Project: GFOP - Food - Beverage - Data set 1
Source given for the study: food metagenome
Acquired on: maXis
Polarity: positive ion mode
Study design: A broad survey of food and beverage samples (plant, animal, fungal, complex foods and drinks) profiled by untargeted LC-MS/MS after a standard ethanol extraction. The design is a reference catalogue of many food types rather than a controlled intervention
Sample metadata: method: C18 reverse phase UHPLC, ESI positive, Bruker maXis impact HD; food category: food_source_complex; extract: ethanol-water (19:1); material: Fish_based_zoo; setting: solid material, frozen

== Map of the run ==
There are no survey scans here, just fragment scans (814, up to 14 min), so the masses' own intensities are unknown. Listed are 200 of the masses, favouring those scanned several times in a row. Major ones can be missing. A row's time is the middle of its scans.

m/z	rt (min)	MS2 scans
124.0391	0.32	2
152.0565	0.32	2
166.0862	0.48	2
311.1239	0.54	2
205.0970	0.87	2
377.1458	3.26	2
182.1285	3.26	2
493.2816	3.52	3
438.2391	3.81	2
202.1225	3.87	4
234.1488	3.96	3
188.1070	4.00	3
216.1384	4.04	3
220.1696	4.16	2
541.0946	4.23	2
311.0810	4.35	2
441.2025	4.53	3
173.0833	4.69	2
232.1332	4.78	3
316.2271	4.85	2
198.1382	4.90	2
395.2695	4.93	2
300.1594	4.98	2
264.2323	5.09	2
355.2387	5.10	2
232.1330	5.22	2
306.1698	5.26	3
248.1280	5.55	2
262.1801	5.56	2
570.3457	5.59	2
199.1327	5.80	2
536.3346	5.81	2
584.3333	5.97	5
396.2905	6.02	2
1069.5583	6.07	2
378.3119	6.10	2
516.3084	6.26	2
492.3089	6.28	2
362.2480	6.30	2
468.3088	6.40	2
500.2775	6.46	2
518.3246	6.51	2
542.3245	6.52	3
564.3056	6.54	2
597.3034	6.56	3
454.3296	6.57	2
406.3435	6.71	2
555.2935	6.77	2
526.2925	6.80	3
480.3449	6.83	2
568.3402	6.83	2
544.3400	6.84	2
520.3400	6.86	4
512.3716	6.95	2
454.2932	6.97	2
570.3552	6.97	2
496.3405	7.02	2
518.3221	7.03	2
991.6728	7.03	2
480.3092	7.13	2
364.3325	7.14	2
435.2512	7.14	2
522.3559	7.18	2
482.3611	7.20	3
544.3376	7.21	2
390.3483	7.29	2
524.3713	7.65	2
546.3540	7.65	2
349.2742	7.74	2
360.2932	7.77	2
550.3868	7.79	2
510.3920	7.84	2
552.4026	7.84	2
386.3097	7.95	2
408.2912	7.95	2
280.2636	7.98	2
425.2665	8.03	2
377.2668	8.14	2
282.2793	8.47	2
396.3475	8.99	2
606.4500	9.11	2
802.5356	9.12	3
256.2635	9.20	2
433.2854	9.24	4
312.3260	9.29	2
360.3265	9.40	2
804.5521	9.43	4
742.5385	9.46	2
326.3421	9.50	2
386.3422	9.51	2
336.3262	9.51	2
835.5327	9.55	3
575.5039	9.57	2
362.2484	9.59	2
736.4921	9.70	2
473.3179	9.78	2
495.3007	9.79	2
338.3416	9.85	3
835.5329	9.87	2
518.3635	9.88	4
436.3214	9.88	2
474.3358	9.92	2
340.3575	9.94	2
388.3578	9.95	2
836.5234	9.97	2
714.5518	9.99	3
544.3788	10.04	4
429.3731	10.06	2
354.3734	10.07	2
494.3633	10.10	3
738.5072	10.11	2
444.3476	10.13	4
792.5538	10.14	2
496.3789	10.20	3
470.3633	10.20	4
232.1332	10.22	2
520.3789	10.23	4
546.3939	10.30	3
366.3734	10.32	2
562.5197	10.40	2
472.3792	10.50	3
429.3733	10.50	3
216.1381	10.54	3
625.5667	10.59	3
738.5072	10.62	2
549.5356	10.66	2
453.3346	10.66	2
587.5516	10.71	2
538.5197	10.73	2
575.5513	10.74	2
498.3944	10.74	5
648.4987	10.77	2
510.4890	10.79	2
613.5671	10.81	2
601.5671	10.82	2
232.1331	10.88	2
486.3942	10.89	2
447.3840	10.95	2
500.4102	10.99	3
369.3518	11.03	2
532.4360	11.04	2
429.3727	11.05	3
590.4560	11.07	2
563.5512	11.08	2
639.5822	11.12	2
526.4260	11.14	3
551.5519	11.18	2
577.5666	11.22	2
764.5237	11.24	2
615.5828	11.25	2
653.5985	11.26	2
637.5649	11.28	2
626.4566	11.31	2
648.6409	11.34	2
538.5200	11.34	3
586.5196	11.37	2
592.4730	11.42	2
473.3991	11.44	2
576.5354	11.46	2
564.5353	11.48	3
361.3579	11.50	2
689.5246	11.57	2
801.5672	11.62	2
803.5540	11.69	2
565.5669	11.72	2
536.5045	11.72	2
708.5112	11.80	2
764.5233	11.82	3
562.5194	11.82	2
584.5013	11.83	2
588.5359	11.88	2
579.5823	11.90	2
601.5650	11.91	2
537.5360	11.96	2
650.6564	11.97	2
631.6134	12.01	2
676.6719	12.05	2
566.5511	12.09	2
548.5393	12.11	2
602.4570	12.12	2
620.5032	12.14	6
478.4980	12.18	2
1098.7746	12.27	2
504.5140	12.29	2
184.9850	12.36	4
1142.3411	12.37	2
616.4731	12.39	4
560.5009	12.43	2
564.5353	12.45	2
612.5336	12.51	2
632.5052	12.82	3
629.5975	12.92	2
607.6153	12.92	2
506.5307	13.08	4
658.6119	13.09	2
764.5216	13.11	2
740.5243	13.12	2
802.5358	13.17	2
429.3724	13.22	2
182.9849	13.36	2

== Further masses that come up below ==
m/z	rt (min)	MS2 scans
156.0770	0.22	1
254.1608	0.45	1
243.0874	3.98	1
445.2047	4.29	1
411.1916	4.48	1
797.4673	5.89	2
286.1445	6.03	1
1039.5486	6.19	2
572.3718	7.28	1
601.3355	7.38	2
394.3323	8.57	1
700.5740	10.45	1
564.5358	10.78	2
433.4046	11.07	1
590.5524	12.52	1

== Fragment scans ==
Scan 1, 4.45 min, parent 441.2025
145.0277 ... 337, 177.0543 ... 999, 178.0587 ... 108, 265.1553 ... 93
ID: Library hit: Diferuloyl putrescine; C24H28N2O6; [M+H]+; COc1cc(C=CC(=O)NCCCCNC(=O)C=Cc2ccc(O)c(OC)c2)ccc1O. Belongs to Benzenoids > Phenols.
Fragment ions:
145.0277 C9H5O2+
177.0543 C10H9O3+ feruloyl acylium
265.1553 C14H21N2O3+ (*NCCCCNC(=O)C=Cc1ccc(O)c(OC)c1)

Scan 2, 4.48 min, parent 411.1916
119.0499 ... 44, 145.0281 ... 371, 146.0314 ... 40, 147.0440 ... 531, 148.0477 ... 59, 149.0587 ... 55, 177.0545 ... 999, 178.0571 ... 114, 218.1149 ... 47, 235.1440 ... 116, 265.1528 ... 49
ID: Likely COc1cc(C=CC(=O)NCCCCNC(=O)C=Cc2ccc(O)cc2)ccc1O (C23H26N2O5, [M+H]+). Class: Cinnamic acids and derivatives.
Chance of each structure for C23H26N2O5 [M+H]+:
COc1cc(C=CC(=O)NCCCCNC(=O)C=Cc2ccc(O)cc2)ccc1O: 0.72
Coumaroyl feruloylputrescine, COc1cc(C=CC(=O)N(CCCCN)C(=O)C=Cc2ccc(O)cc2)ccc1O: 0.04
none of these: 0.24
Fragment ions:
119.0499 C8H7O+ (*C=Cc1ccc(O)cc1)
145.0281 C9H5O2+
147.0440 C9H7O2+ coumaroyl acylium
149.0587 C9H9O2+
177.0545 C10H9O3+ feruloyl acylium
235.1440 C13H19N2O2+ (*NCCCCNC(=O)C=Cc1ccc(O)cc1)

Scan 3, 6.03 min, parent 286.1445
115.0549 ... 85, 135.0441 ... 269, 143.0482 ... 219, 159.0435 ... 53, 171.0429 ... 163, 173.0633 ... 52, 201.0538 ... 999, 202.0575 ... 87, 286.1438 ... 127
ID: [M+H]+, C17H19NO3, C1CCCN(C(=O)C=CC=Cc2ccc3c(c2)OCO3)C1, Piperine [level 2]. Class: Alkaloids and derivatives.
Fragment ions:
115.0549 C9H7+
135.0441 C8H7O2+
143.0482 C10H7O+
159.0435 C10H7O2+
201.0538 C12H9O3+ (*C(=O)C=CC=Cc1ccc2c(c1)OCO2)
286.1438 C17H20NO3+ precursor

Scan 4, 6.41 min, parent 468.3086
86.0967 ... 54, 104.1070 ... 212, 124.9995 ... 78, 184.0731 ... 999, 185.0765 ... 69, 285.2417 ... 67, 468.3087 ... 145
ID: [M+H]+ of LPC 14:0, C22H46NO7P (rule-based lipid annotation). The spectrum gives chain length, not branching or attachment site.
Fragment ions:
86.0967 C5H12N+
104.1070 C5H14NO+
124.9995 C2H6O4P+
184.0731 C5H15NO4P+
285.2417 C17H33O3+
468.3087 C22H47NO7P+ precursor

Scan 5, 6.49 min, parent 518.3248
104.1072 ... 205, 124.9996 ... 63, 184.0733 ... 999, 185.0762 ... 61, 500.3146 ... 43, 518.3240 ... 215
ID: LPC 18:3, C26H48NO7P, [M+H]+; lysophosphatidylcholine by its class-specific fragments. Double-bond position and branching are not determined.
Fragment ions:
104.1072 C5H14NO+
124.9996 C2H6O4P+
184.0733 C5H15NO4P+
500.3146 C26H47NO6P+ loss of H2O
518.3240 C26H49NO7P+ precursor

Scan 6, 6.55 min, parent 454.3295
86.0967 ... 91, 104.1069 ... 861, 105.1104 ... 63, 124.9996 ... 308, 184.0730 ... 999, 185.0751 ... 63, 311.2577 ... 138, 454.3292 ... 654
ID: Likely the lipid LPC O-14:0 (C22H48NO6P, [M+H]+).
Fragment ions:
86.0967 C5H12N+
104.1069 C5H14NO+
124.9996 C2H6O4P+
184.0730 C5H15NO4P+
311.2577 C19H35O3+
454.3292 C22H49NO6P+ precursor

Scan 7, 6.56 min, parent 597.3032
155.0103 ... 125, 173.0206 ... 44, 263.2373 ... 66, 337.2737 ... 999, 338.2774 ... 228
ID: Tentatively the lipid LPI 18:2 (C27H49O12P, [M+H]+).
Fragment ions:
155.0103 C3H8O5P+
173.0206 C3H10O6P+
263.2373 C18H31O+
337.2737 C21H37O3+

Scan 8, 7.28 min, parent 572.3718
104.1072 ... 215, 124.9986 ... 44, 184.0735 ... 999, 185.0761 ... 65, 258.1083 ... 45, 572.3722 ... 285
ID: [M+H]+ of LPC 22:4, C30H54NO7P (rule-based lipid annotation). Double-bond position and branching are not determined.
Fragment ions:
104.1072 C5H14NO+
184.0735 C5H15NO4P+
572.3722 C30H55NO7P+ precursor

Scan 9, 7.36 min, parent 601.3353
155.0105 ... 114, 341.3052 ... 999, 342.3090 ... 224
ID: Likely the lipid LPI 18:0 (C27H53O12P, [M+H]+).
Fragment ions:
155.0105 C3H8O5P+
341.3052 C21H41O3+

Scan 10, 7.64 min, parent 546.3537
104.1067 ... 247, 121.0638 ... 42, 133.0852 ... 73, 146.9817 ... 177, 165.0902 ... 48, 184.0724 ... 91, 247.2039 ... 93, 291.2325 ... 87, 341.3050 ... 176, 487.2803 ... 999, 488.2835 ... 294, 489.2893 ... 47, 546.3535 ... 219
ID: Tentative: LPC 18:0 (C26H54NO7P, [M+Na]+). The spectrum gives chain length, not branching or attachment site. (lysophosphatidylcholine).
Fragment ions:
104.1067 C5H14NO+
146.9817 C2H5NaO4P+
341.3050 C21H41O3+
487.2803 C23H45NaO7P+ loss of C3H9N
546.3535 C26H54NNaO7P+ precursor

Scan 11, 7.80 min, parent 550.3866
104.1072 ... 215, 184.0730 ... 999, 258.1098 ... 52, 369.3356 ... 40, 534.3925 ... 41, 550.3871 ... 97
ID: lysophosphatidylcholine; LPC 20:1; C28H56NO7P; [M+H]+. The chain is known only by its carbons and double bonds.
Fragment ions:
104.1072 C5H14NO+
184.0730 C5H15NO4P+
258.1098 C8H21NO6P+
369.3356 C23H45O3+
550.3871 C28H57NO7P+ precursor

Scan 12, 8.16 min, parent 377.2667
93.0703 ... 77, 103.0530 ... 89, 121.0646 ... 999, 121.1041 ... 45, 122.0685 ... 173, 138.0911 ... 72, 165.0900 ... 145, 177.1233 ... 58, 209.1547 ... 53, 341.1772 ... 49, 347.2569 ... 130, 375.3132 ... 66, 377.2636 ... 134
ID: Tentatively the lipid MG 18:2 (C21H38O4, [M+Na]+). This ion alone may not settle the call.
Fragment ions:
93.0703 C7H9+
121.0646 C8H9O+
165.0900 C10H13O2+
347.2569 C20H36NaO3+ loss of CH2O
377.2636 C21H38NaO4+ precursor

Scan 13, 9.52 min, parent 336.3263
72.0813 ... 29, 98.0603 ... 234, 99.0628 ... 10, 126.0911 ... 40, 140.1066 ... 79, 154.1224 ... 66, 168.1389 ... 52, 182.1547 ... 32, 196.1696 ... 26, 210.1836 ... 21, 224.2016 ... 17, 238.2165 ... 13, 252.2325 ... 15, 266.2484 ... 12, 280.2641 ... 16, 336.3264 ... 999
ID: Tentatively the lipid FA 18:1 amide of pyrrolidine (C22H41NO, [M+H]+).
Fragment ions:
72.0813 C4H10N+
98.0603 C5H8NO+
126.0911 C7H12NO+
140.1066 C8H14NO+
154.1224 C9H16NO+
168.1389 C10H18NO+
182.1547 C11H20NO+
196.1696 C12H22NO+
224.2016 C14H26NO+
238.2165 C15H28NO+ loss of C7H14
252.2325 C16H30NO+ loss of C6H12
266.2484 C17H32NO+ loss of C5H10
280.2641 C18H34NO+ loss of C4H8
336.3264 C22H42NO+ precursor

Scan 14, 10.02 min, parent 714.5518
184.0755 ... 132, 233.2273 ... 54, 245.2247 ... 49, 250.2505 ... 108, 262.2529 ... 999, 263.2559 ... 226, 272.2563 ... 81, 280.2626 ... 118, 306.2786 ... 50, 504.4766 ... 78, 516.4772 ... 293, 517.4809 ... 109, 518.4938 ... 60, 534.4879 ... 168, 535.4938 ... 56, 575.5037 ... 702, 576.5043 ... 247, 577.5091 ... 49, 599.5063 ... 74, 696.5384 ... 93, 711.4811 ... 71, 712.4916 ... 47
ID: Tentatively the lipid HexCer 34:2;O3 (C40H75NO9, [M+H]+).
Fragment ions:
184.0755 C12H10NO+
262.2529 C18H32N+
280.2626 C18H34NO+
306.2786 C20H36NO+
504.4766 C33H62NO2+
516.4772 C34H62NO2+
518.4938 C34H64NO2+
534.4879 C34H64NO3+
575.5037 C37H67O4+
696.5384 C40H74NO8+ loss of H2O

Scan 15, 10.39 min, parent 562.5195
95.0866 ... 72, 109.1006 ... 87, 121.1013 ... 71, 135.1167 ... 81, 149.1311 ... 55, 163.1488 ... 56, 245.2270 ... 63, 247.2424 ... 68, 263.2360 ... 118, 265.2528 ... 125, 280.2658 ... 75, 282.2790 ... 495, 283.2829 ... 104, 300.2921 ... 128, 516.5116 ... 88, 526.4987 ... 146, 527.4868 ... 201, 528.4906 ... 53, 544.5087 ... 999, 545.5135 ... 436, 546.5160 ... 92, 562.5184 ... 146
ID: Tentatively the lipid Cer 36:3;O2 (C36H67NO3, [M+H]+).
Fragment ions:
109.1006 C8H13+
121.1013 C9H13+
135.1167 C10H15+
163.1488 C12H19+
245.2270 C18H29+
247.2424 C18H31+
263.2360 C18H31O+
265.2528 C18H33O+
282.2790 C18H36NO+
516.5116 C35H66NO+ loss of CH2O2
526.4987 C36H64NO+ loss of 2 H2O
544.5087 C36H66NO2+ loss of H2O
562.5184 C36H68NO3+ precursor

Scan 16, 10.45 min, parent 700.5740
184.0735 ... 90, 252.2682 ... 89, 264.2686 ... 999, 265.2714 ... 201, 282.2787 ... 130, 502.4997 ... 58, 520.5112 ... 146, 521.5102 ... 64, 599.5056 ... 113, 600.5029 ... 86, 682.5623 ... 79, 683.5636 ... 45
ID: Lipid: HexCer 18:1;O2/16:0 (C40H77NO8, [M+H]+).
Fragment ions:
252.2682 C17H34N+
264.2686 C18H34N+
282.2787 C18H36NO+
502.4997 C34H64NO+
599.5056 C39H67O4+
682.5623 C40H76NO7+ loss of H2O

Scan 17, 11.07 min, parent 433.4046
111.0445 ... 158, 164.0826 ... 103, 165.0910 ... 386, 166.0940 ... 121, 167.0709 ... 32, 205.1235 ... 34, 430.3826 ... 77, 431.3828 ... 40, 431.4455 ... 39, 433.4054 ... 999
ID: Tentatively 5-Tricosyl-1,3-benzenediol, CCCCCCCCCCCCCCCCCCCCCCCc1cc(O)cc(O)c1 or a related isomer (C29H52O2, [M+H]+). Class: Phenols. A better scan would help confirm this.
Fragment ions:
111.0445 C6H7O2+
165.0910 C10H13O2+
433.4054 C29H53O2+ precursor

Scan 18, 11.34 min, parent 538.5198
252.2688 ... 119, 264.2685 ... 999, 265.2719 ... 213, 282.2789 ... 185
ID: Lipid: Cer 18:1;O2/16:0 (C34H67NO3, [M+H]+). Double-bond positions are not determined.
Fragment ions:
252.2688 C17H34N+
264.2685 C18H34N+
282.2789 C18H36NO+

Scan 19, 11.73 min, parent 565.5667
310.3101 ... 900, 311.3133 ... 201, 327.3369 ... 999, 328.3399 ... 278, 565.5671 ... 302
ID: Tentatively N-[4-(hexadecanoylamino)butyl]hexadecanamide, CCCCCCCCCCCCCCCC(=O)NCCCCNC(=O)CCCCCCCCCCCCCCC or a related isomer (C36H72N2O2, [M+H]+). Class: Fatty Acyls.
Fragment ions:
310.3101 C20H40NO+
327.3369 C20H43N2O+
565.5671 C36H73N2O2+ precursor

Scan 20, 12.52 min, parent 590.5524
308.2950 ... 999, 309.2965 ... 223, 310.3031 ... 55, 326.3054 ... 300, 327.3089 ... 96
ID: Tentatively 2-[(9Z)-octadecenoylamino]ethyl (9Z)-octadecenoate, CCCCCCCCC=CCCCCCCCC(=O)NCCOC(=O)CCCCCCCC=CCCCCCCCC or a related isomer (C38H71NO3, [M+H]+). Class: Fatty Acyls.
Fragment ions:
308.2950 C20H38NO+
326.3054 C20H40NO2+

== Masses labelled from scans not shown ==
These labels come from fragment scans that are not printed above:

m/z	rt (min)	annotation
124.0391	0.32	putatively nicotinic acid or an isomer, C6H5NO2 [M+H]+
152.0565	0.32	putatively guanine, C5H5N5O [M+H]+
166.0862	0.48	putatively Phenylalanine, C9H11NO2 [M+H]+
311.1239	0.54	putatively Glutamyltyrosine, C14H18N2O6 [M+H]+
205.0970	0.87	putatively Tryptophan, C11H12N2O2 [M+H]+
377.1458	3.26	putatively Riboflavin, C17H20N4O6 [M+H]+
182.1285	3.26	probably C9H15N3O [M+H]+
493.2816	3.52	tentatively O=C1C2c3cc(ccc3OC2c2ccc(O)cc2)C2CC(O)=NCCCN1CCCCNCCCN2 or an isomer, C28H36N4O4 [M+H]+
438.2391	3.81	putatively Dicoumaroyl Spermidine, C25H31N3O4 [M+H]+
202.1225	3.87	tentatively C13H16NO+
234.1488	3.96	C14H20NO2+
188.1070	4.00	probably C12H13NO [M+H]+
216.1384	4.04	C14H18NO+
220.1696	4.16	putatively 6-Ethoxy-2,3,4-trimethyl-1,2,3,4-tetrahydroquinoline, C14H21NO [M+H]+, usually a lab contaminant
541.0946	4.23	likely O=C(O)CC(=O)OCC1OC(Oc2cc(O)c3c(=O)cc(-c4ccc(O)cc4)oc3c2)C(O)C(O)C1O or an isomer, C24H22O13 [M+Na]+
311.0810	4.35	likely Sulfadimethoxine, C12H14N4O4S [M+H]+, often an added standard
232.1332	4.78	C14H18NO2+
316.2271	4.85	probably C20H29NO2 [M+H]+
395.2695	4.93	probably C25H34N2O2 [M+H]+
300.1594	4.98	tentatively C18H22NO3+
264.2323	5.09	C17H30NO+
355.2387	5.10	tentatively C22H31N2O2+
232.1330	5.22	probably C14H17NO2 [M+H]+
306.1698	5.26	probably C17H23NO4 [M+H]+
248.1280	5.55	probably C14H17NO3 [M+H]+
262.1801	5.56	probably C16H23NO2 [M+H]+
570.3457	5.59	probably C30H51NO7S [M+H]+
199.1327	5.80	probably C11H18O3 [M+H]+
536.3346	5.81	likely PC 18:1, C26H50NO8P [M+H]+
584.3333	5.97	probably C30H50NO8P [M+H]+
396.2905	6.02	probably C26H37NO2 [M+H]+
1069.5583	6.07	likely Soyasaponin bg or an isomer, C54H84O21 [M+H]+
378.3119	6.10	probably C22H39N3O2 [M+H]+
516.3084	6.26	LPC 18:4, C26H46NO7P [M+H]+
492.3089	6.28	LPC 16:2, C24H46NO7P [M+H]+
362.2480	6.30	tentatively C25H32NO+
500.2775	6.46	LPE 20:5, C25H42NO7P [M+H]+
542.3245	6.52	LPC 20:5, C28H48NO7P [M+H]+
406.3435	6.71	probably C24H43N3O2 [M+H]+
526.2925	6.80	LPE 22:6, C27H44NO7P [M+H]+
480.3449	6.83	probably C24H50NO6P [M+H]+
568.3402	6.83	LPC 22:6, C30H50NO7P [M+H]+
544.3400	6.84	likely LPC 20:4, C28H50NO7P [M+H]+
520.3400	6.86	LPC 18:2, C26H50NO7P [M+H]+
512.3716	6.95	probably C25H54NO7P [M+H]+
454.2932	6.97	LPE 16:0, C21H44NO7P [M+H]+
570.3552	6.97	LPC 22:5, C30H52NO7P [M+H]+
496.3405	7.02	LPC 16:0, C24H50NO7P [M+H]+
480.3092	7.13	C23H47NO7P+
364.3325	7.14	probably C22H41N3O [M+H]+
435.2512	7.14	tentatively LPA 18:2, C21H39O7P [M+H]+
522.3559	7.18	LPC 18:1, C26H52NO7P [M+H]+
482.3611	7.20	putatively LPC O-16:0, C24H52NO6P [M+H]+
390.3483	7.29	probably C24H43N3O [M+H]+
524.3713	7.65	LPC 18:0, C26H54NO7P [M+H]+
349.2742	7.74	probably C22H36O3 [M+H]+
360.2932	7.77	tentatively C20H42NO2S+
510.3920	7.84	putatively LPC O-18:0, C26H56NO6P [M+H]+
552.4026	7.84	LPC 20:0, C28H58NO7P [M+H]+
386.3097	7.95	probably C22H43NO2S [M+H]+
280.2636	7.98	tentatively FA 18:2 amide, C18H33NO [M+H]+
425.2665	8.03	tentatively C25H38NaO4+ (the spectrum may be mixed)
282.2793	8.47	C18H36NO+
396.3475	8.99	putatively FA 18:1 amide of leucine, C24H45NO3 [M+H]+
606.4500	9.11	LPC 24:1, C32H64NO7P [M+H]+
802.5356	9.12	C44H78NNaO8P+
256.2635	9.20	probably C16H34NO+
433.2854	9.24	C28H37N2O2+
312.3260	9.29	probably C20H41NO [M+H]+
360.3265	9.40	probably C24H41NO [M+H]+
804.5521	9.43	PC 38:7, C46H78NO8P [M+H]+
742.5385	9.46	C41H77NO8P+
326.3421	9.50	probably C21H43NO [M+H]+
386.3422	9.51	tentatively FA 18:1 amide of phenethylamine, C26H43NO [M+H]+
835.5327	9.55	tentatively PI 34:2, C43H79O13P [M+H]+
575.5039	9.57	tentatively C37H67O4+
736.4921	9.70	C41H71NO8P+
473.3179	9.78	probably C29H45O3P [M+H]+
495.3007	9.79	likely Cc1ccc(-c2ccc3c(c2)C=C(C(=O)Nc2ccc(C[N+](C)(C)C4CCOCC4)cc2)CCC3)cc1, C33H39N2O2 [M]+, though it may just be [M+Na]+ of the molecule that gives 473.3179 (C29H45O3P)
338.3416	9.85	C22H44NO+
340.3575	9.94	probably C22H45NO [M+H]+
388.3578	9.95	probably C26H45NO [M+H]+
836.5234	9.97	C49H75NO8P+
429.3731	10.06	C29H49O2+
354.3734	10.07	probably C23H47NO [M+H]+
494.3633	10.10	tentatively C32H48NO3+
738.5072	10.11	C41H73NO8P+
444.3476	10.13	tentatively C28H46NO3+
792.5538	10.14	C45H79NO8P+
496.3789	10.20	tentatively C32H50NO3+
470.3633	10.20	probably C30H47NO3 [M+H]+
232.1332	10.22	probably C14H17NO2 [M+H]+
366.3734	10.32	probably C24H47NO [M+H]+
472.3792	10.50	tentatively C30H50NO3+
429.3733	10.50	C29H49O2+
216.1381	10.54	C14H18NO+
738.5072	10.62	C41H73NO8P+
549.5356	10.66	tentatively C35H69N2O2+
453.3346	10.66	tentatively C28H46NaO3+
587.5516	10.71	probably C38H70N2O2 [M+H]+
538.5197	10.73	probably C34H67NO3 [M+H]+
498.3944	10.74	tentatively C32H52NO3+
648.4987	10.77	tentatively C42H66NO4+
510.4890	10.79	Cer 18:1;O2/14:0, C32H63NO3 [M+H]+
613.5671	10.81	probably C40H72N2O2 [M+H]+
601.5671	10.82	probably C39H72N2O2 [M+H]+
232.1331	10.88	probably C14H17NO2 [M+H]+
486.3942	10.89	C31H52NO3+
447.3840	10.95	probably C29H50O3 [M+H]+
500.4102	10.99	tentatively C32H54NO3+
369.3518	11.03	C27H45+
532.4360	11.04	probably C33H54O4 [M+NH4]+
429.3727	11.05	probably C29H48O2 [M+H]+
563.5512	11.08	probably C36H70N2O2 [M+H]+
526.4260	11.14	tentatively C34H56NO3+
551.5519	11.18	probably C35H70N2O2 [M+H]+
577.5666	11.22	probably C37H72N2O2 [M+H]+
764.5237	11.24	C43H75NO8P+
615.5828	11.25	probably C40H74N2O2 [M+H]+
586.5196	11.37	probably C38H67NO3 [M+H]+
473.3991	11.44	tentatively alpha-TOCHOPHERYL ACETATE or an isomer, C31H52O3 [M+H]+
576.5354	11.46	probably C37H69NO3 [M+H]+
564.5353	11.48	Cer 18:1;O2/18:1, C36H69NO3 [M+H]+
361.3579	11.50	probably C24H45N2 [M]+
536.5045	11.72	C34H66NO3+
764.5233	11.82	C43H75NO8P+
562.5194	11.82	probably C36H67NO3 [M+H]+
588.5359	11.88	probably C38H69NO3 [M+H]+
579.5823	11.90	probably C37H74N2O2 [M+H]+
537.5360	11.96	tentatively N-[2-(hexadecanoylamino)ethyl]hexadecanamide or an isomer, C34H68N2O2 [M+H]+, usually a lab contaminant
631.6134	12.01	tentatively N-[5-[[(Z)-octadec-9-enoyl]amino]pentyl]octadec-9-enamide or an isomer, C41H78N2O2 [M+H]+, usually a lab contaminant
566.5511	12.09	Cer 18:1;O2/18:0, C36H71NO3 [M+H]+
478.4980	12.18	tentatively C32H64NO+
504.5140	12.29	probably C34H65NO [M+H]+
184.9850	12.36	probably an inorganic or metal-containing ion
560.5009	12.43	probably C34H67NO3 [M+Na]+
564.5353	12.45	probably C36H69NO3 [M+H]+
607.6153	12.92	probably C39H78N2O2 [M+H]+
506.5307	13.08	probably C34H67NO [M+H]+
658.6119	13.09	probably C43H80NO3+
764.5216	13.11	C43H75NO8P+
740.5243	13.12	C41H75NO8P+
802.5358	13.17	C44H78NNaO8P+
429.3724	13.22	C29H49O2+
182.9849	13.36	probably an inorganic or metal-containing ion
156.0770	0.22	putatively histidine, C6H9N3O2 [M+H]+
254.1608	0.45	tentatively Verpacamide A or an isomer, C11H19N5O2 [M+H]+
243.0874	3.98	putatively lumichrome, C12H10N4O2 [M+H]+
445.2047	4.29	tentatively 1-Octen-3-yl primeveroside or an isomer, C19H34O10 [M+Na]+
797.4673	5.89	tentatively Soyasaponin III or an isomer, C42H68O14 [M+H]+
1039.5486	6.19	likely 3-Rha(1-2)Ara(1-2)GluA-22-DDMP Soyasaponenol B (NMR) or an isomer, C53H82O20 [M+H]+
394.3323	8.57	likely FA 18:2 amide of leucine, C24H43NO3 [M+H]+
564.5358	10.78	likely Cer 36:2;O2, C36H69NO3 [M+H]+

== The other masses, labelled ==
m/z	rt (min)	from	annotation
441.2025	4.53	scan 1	putatively Diferuloyl putrescine, C24H28N2O6 [M+H]+
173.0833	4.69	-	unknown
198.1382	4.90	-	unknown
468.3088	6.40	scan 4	LPC 14:0, C22H46NO7P [M+H]+
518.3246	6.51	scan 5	LPC 18:3, C26H48NO7P [M+H]+
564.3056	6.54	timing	probably [M+Na]+ of the molecule that gives 542.3245 (LPC 20:5)
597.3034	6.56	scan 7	tentatively LPI 18:2, C27H49O12P [M+H]+
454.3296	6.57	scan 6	likely LPC O-14:0, C22H48NO6P [M+H]+
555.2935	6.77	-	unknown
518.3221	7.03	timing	probably [M+Na]+ of the molecule that gives 496.3405 (LPC 16:0)
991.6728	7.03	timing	probably [2M+H]+ of the molecule that gives 496.3405 (LPC 16:0)
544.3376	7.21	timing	probably [M+Na]+ of the molecule that gives 522.3559 (LPC 18:1)
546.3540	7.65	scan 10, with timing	probably [M+Na]+ of the molecule that gives 524.3713 (LPC 18:0)
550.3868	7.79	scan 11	LPC 20:1, C28H56NO7P [M+H]+
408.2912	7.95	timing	probably [M+Na]+ of the molecule that gives 386.3097 (C22H43NO2S)
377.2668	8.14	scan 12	tentatively MG 18:2, C21H38O4 [M+Na]+
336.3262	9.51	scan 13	tentatively FA 18:1 amide of pyrrolidine, C22H41NO [M+H]+, usually a lab contaminant
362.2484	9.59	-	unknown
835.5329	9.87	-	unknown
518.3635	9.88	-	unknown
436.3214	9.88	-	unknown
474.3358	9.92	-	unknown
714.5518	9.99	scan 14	tentatively HexCer 34:2;O3, C40H75NO9 [M+H]+
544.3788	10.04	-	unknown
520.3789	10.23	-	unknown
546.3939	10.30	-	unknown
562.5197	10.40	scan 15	tentatively Cer 36:3;O2, C36H67NO3 [M+H]+
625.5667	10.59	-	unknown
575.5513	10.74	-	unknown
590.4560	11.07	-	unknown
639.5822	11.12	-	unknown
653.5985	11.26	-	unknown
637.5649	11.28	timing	probably [M+Na]+ of the molecule that gives 615.5828 (C40H74N2O2)
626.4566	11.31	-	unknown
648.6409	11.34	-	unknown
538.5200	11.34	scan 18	Cer 18:1;O2/16:0, C34H67NO3 [M+H]+
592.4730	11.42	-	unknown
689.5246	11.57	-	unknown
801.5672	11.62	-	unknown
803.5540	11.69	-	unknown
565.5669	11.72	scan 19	tentatively N-[4-(hexadecanoylamino)butyl]hexadecanamide or an isomer, C36H72N2O2 [M+H]+, usually a lab contaminant
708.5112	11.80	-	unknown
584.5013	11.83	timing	probably [M+Na]+ of the molecule that gives 562.5194 (C36H67NO3)
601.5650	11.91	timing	probably [M+Na]+ of the molecule that gives 579.5823 (C37H74N2O2)
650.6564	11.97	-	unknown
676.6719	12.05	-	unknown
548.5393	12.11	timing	probably [M+H-H2O]+ of the molecule that gives 566.5511 (Cer 18:1;O2/18:0)
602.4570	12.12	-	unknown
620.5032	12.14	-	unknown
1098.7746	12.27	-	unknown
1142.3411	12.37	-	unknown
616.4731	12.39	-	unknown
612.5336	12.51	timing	probably [M+Na]+ of the molecule that gives 590.5524 (C38H71NO3)
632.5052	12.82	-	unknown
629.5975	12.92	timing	probably [M+Na]+ of the molecule that gives 607.6153 (C39H78N2O2)
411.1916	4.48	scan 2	likely COc1cc(C=CC(=O)NCCCCNC(=O)C=Cc2ccc(O)cc2)ccc1O, C23H26N2O5 [M+H]+
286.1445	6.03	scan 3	putatively Piperine, C17H19NO3 [M+H]+
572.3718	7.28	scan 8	LPC 22:4, C30H54NO7P [M+H]+
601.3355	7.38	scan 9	likely LPI 18:0, C27H53O12P [M+H]+
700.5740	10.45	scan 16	HexCer 18:1;O2/16:0, C40H77NO8 [M+H]+
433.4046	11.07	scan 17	tentatively 5-Tricosyl-1,3-benzenediol or an isomer, C29H52O2 [M+H]+
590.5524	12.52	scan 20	tentatively 2-[(9Z)-octadecenoylamino]ethyl (9Z)-octadecenoate or an isomer, C38H71NO3 [M+H]+

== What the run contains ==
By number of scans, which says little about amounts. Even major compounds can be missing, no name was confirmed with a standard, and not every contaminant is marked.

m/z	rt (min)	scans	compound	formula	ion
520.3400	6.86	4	LPC 18:2	C26H50NO7P	[M+H]+
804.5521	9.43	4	PC 38:7	C46H78NO8P	[M+H]+
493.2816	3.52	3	tentatively O=C1C2c3cc(ccc3OC2c2ccc(O)cc2)C2CC(O)=NCCCN1CCCCNCCCN2 or an isomer	C28H36N4O4	[M+H]+
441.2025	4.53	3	putatively Diferuloyl putrescine	C24H28N2O6	[M+H]+
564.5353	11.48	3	Cer 18:1;O2/18:1	C36H69NO3	[M+H]+
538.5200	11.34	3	Cer 18:1;O2/16:0	C34H67NO3	[M+H]+
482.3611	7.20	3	putatively LPC O-16:0	C24H52NO6P	[M+H]+
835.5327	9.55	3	tentatively PI 34:2	C43H79O13P	[M+H]+
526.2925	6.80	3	LPE 22:6	C27H44NO7P	[M+H]+
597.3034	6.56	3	tentatively LPI 18:2	C27H49O12P	[M+H]+
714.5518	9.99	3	tentatively HexCer 34:2;O3	C40H75NO9	[M+H]+
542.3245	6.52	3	LPC 20:5	C28H48NO7P	[M+H]+
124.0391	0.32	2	putatively nicotinic acid or an isomer	C6H5NO2	[M+H]+
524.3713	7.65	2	LPC 18:0	C26H54NO7P	[M+H]+
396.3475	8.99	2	putatively FA 18:1 amide of leucine	C24H45NO3	[M+H]+
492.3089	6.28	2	LPC 16:2	C24H46NO7P	[M+H]+
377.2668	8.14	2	tentatively MG 18:2	C21H38O4	[M+Na]+
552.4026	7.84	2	LPC 20:0	C28H58NO7P	[M+H]+
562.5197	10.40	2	tentatively Cer 36:3;O2	C36H67NO3	[M+H]+
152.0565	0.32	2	putatively guanine	C5H5N5O	[M+H]+
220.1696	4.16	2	putatively 6-Ethoxy-2,3,4-trimethyl-1,2,3,4-tetrahydroquinoline, usually a lab contaminant	C14H21NO	[M+H]+
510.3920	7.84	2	putatively LPC O-18:0	C26H56NO6P	[M+H]+
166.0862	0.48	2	putatively Phenylalanine	C9H11NO2	[M+H]+
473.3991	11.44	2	tentatively alpha-TOCHOPHERYL ACETATE or an isomer	C31H52O3	[M+H]+
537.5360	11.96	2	tentatively N-[2-(hexadecanoylamino)ethyl]hexadecanamide or an isomer, usually a lab contaminant	C34H68N2O2	[M+H]+
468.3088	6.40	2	LPC 14:0	C22H46NO7P	[M+H]+
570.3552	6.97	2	LPC 22:5	C30H52NO7P	[M+H]+
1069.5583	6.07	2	likely Soyasaponin bg or an isomer	C54H84O21	[M+H]+
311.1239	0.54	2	putatively Glutamyltyrosine	C14H18N2O6	[M+H]+
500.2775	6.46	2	LPE 20:5	C25H42NO7P	[M+H]+
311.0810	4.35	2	likely Sulfadimethoxine, often an added standard	C12H14N4O4S	[M+H]+
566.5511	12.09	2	Cer 18:1;O2/18:0	C36H71NO3	[M+H]+
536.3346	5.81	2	likely PC 18:1	C26H50NO8P	[M+H]+
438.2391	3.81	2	putatively Dicoumaroyl Spermidine	C25H31N3O4	[M+H]+
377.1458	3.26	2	putatively Riboflavin	C17H20N4O6	[M+H]+
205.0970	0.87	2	putatively Tryptophan	C11H12N2O2	[M+H]+
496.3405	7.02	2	LPC 16:0	C24H50NO7P	[M+H]+
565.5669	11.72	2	tentatively N-[4-(hexadecanoylamino)butyl]hexadecanamide or an isomer, usually a lab contaminant	C36H72N2O2	[M+H]+
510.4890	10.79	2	Cer 18:1;O2/14:0	C32H63NO3	[M+H]+
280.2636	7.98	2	tentatively FA 18:2 amide	C18H33NO	[M+H]+
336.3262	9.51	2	tentatively FA 18:1 amide of pyrrolidine, usually a lab contaminant	C22H41NO	[M+H]+
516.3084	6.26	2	LPC 18:4	C26H46NO7P	[M+H]+
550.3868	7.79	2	LPC 20:1	C28H56NO7P	[M+H]+
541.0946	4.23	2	likely O=C(O)CC(=O)OCC1OC(Oc2cc(O)c3c(=O)cc(-c4ccc(O)cc4)oc3c2)C(O)C(O)C1O or an isomer	C24H22O13	[M+Na]+
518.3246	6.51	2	LPC 18:3	C26H48NO7P	[M+H]+
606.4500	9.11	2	LPC 24:1	C32H64NO7P	[M+H]+
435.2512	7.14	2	tentatively LPA 18:2	C21H39O7P	[M+H]+
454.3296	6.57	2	likely LPC O-14:0	C22H48NO6P	[M+H]+
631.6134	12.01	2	tentatively N-[5-[[(Z)-octadec-9-enoyl]amino]pentyl]octadec-9-enamide or an isomer, usually a lab contaminant	C41H78N2O2	[M+H]+
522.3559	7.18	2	LPC 18:1	C26H52NO7P	[M+H]+
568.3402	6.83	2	LPC 22:6	C30H50NO7P	[M+H]+
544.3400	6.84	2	likely LPC 20:4	C28H50NO7P	[M+H]+
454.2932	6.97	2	LPE 16:0	C21H44NO7P	[M+H]+
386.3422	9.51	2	tentatively FA 18:1 amide of phenethylamine	C26H43NO	[M+H]+
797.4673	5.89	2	tentatively Soyasaponin III or an isomer	C42H68O14	[M+H]+
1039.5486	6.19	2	likely 3-Rha(1-2)Ara(1-2)GluA-22-DDMP Soyasaponenol B (NMR) or an isomer	C53H82O20	[M+H]+
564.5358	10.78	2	likely Cer 36:2;O2	C36H69NO3	[M+H]+
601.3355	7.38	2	likely LPI 18:0	C27H53O12P	[M+H]+
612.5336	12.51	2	tentatively 2-[(9Z)-octadecenoylamino]ethyl (9Z)-octadecenoate or an isomer	C38H71NO3	probably [M+Na]+
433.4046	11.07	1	tentatively 5-Tricosyl-1,3-benzenediol or an isomer	C29H52O2	[M+H]+
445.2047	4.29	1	tentatively 1-Octen-3-yl primeveroside or an isomer	C19H34O10	[M+Na]+
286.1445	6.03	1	putatively Piperine	C17H19NO3	[M+H]+
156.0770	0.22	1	putatively histidine	C6H9N3O2	[M+H]+
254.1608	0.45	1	tentatively Verpacamide A or an isomer	C11H19N5O2	[M+H]+
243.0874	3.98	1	putatively lumichrome	C12H10N4O2	[M+H]+
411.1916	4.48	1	likely COc1cc(C=CC(=O)NCCCCNC(=O)C=Cc2ccc(O)cc2)ccc1O	C23H26N2O5	[M+H]+
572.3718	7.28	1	LPC 22:4	C30H54NO7P	[M+H]+
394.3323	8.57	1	likely FA 18:2 amide of leucine	C24H43NO3	[M+H]+
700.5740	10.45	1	HexCer 18:1;O2/16:0	C40H77NO8	[M+H]+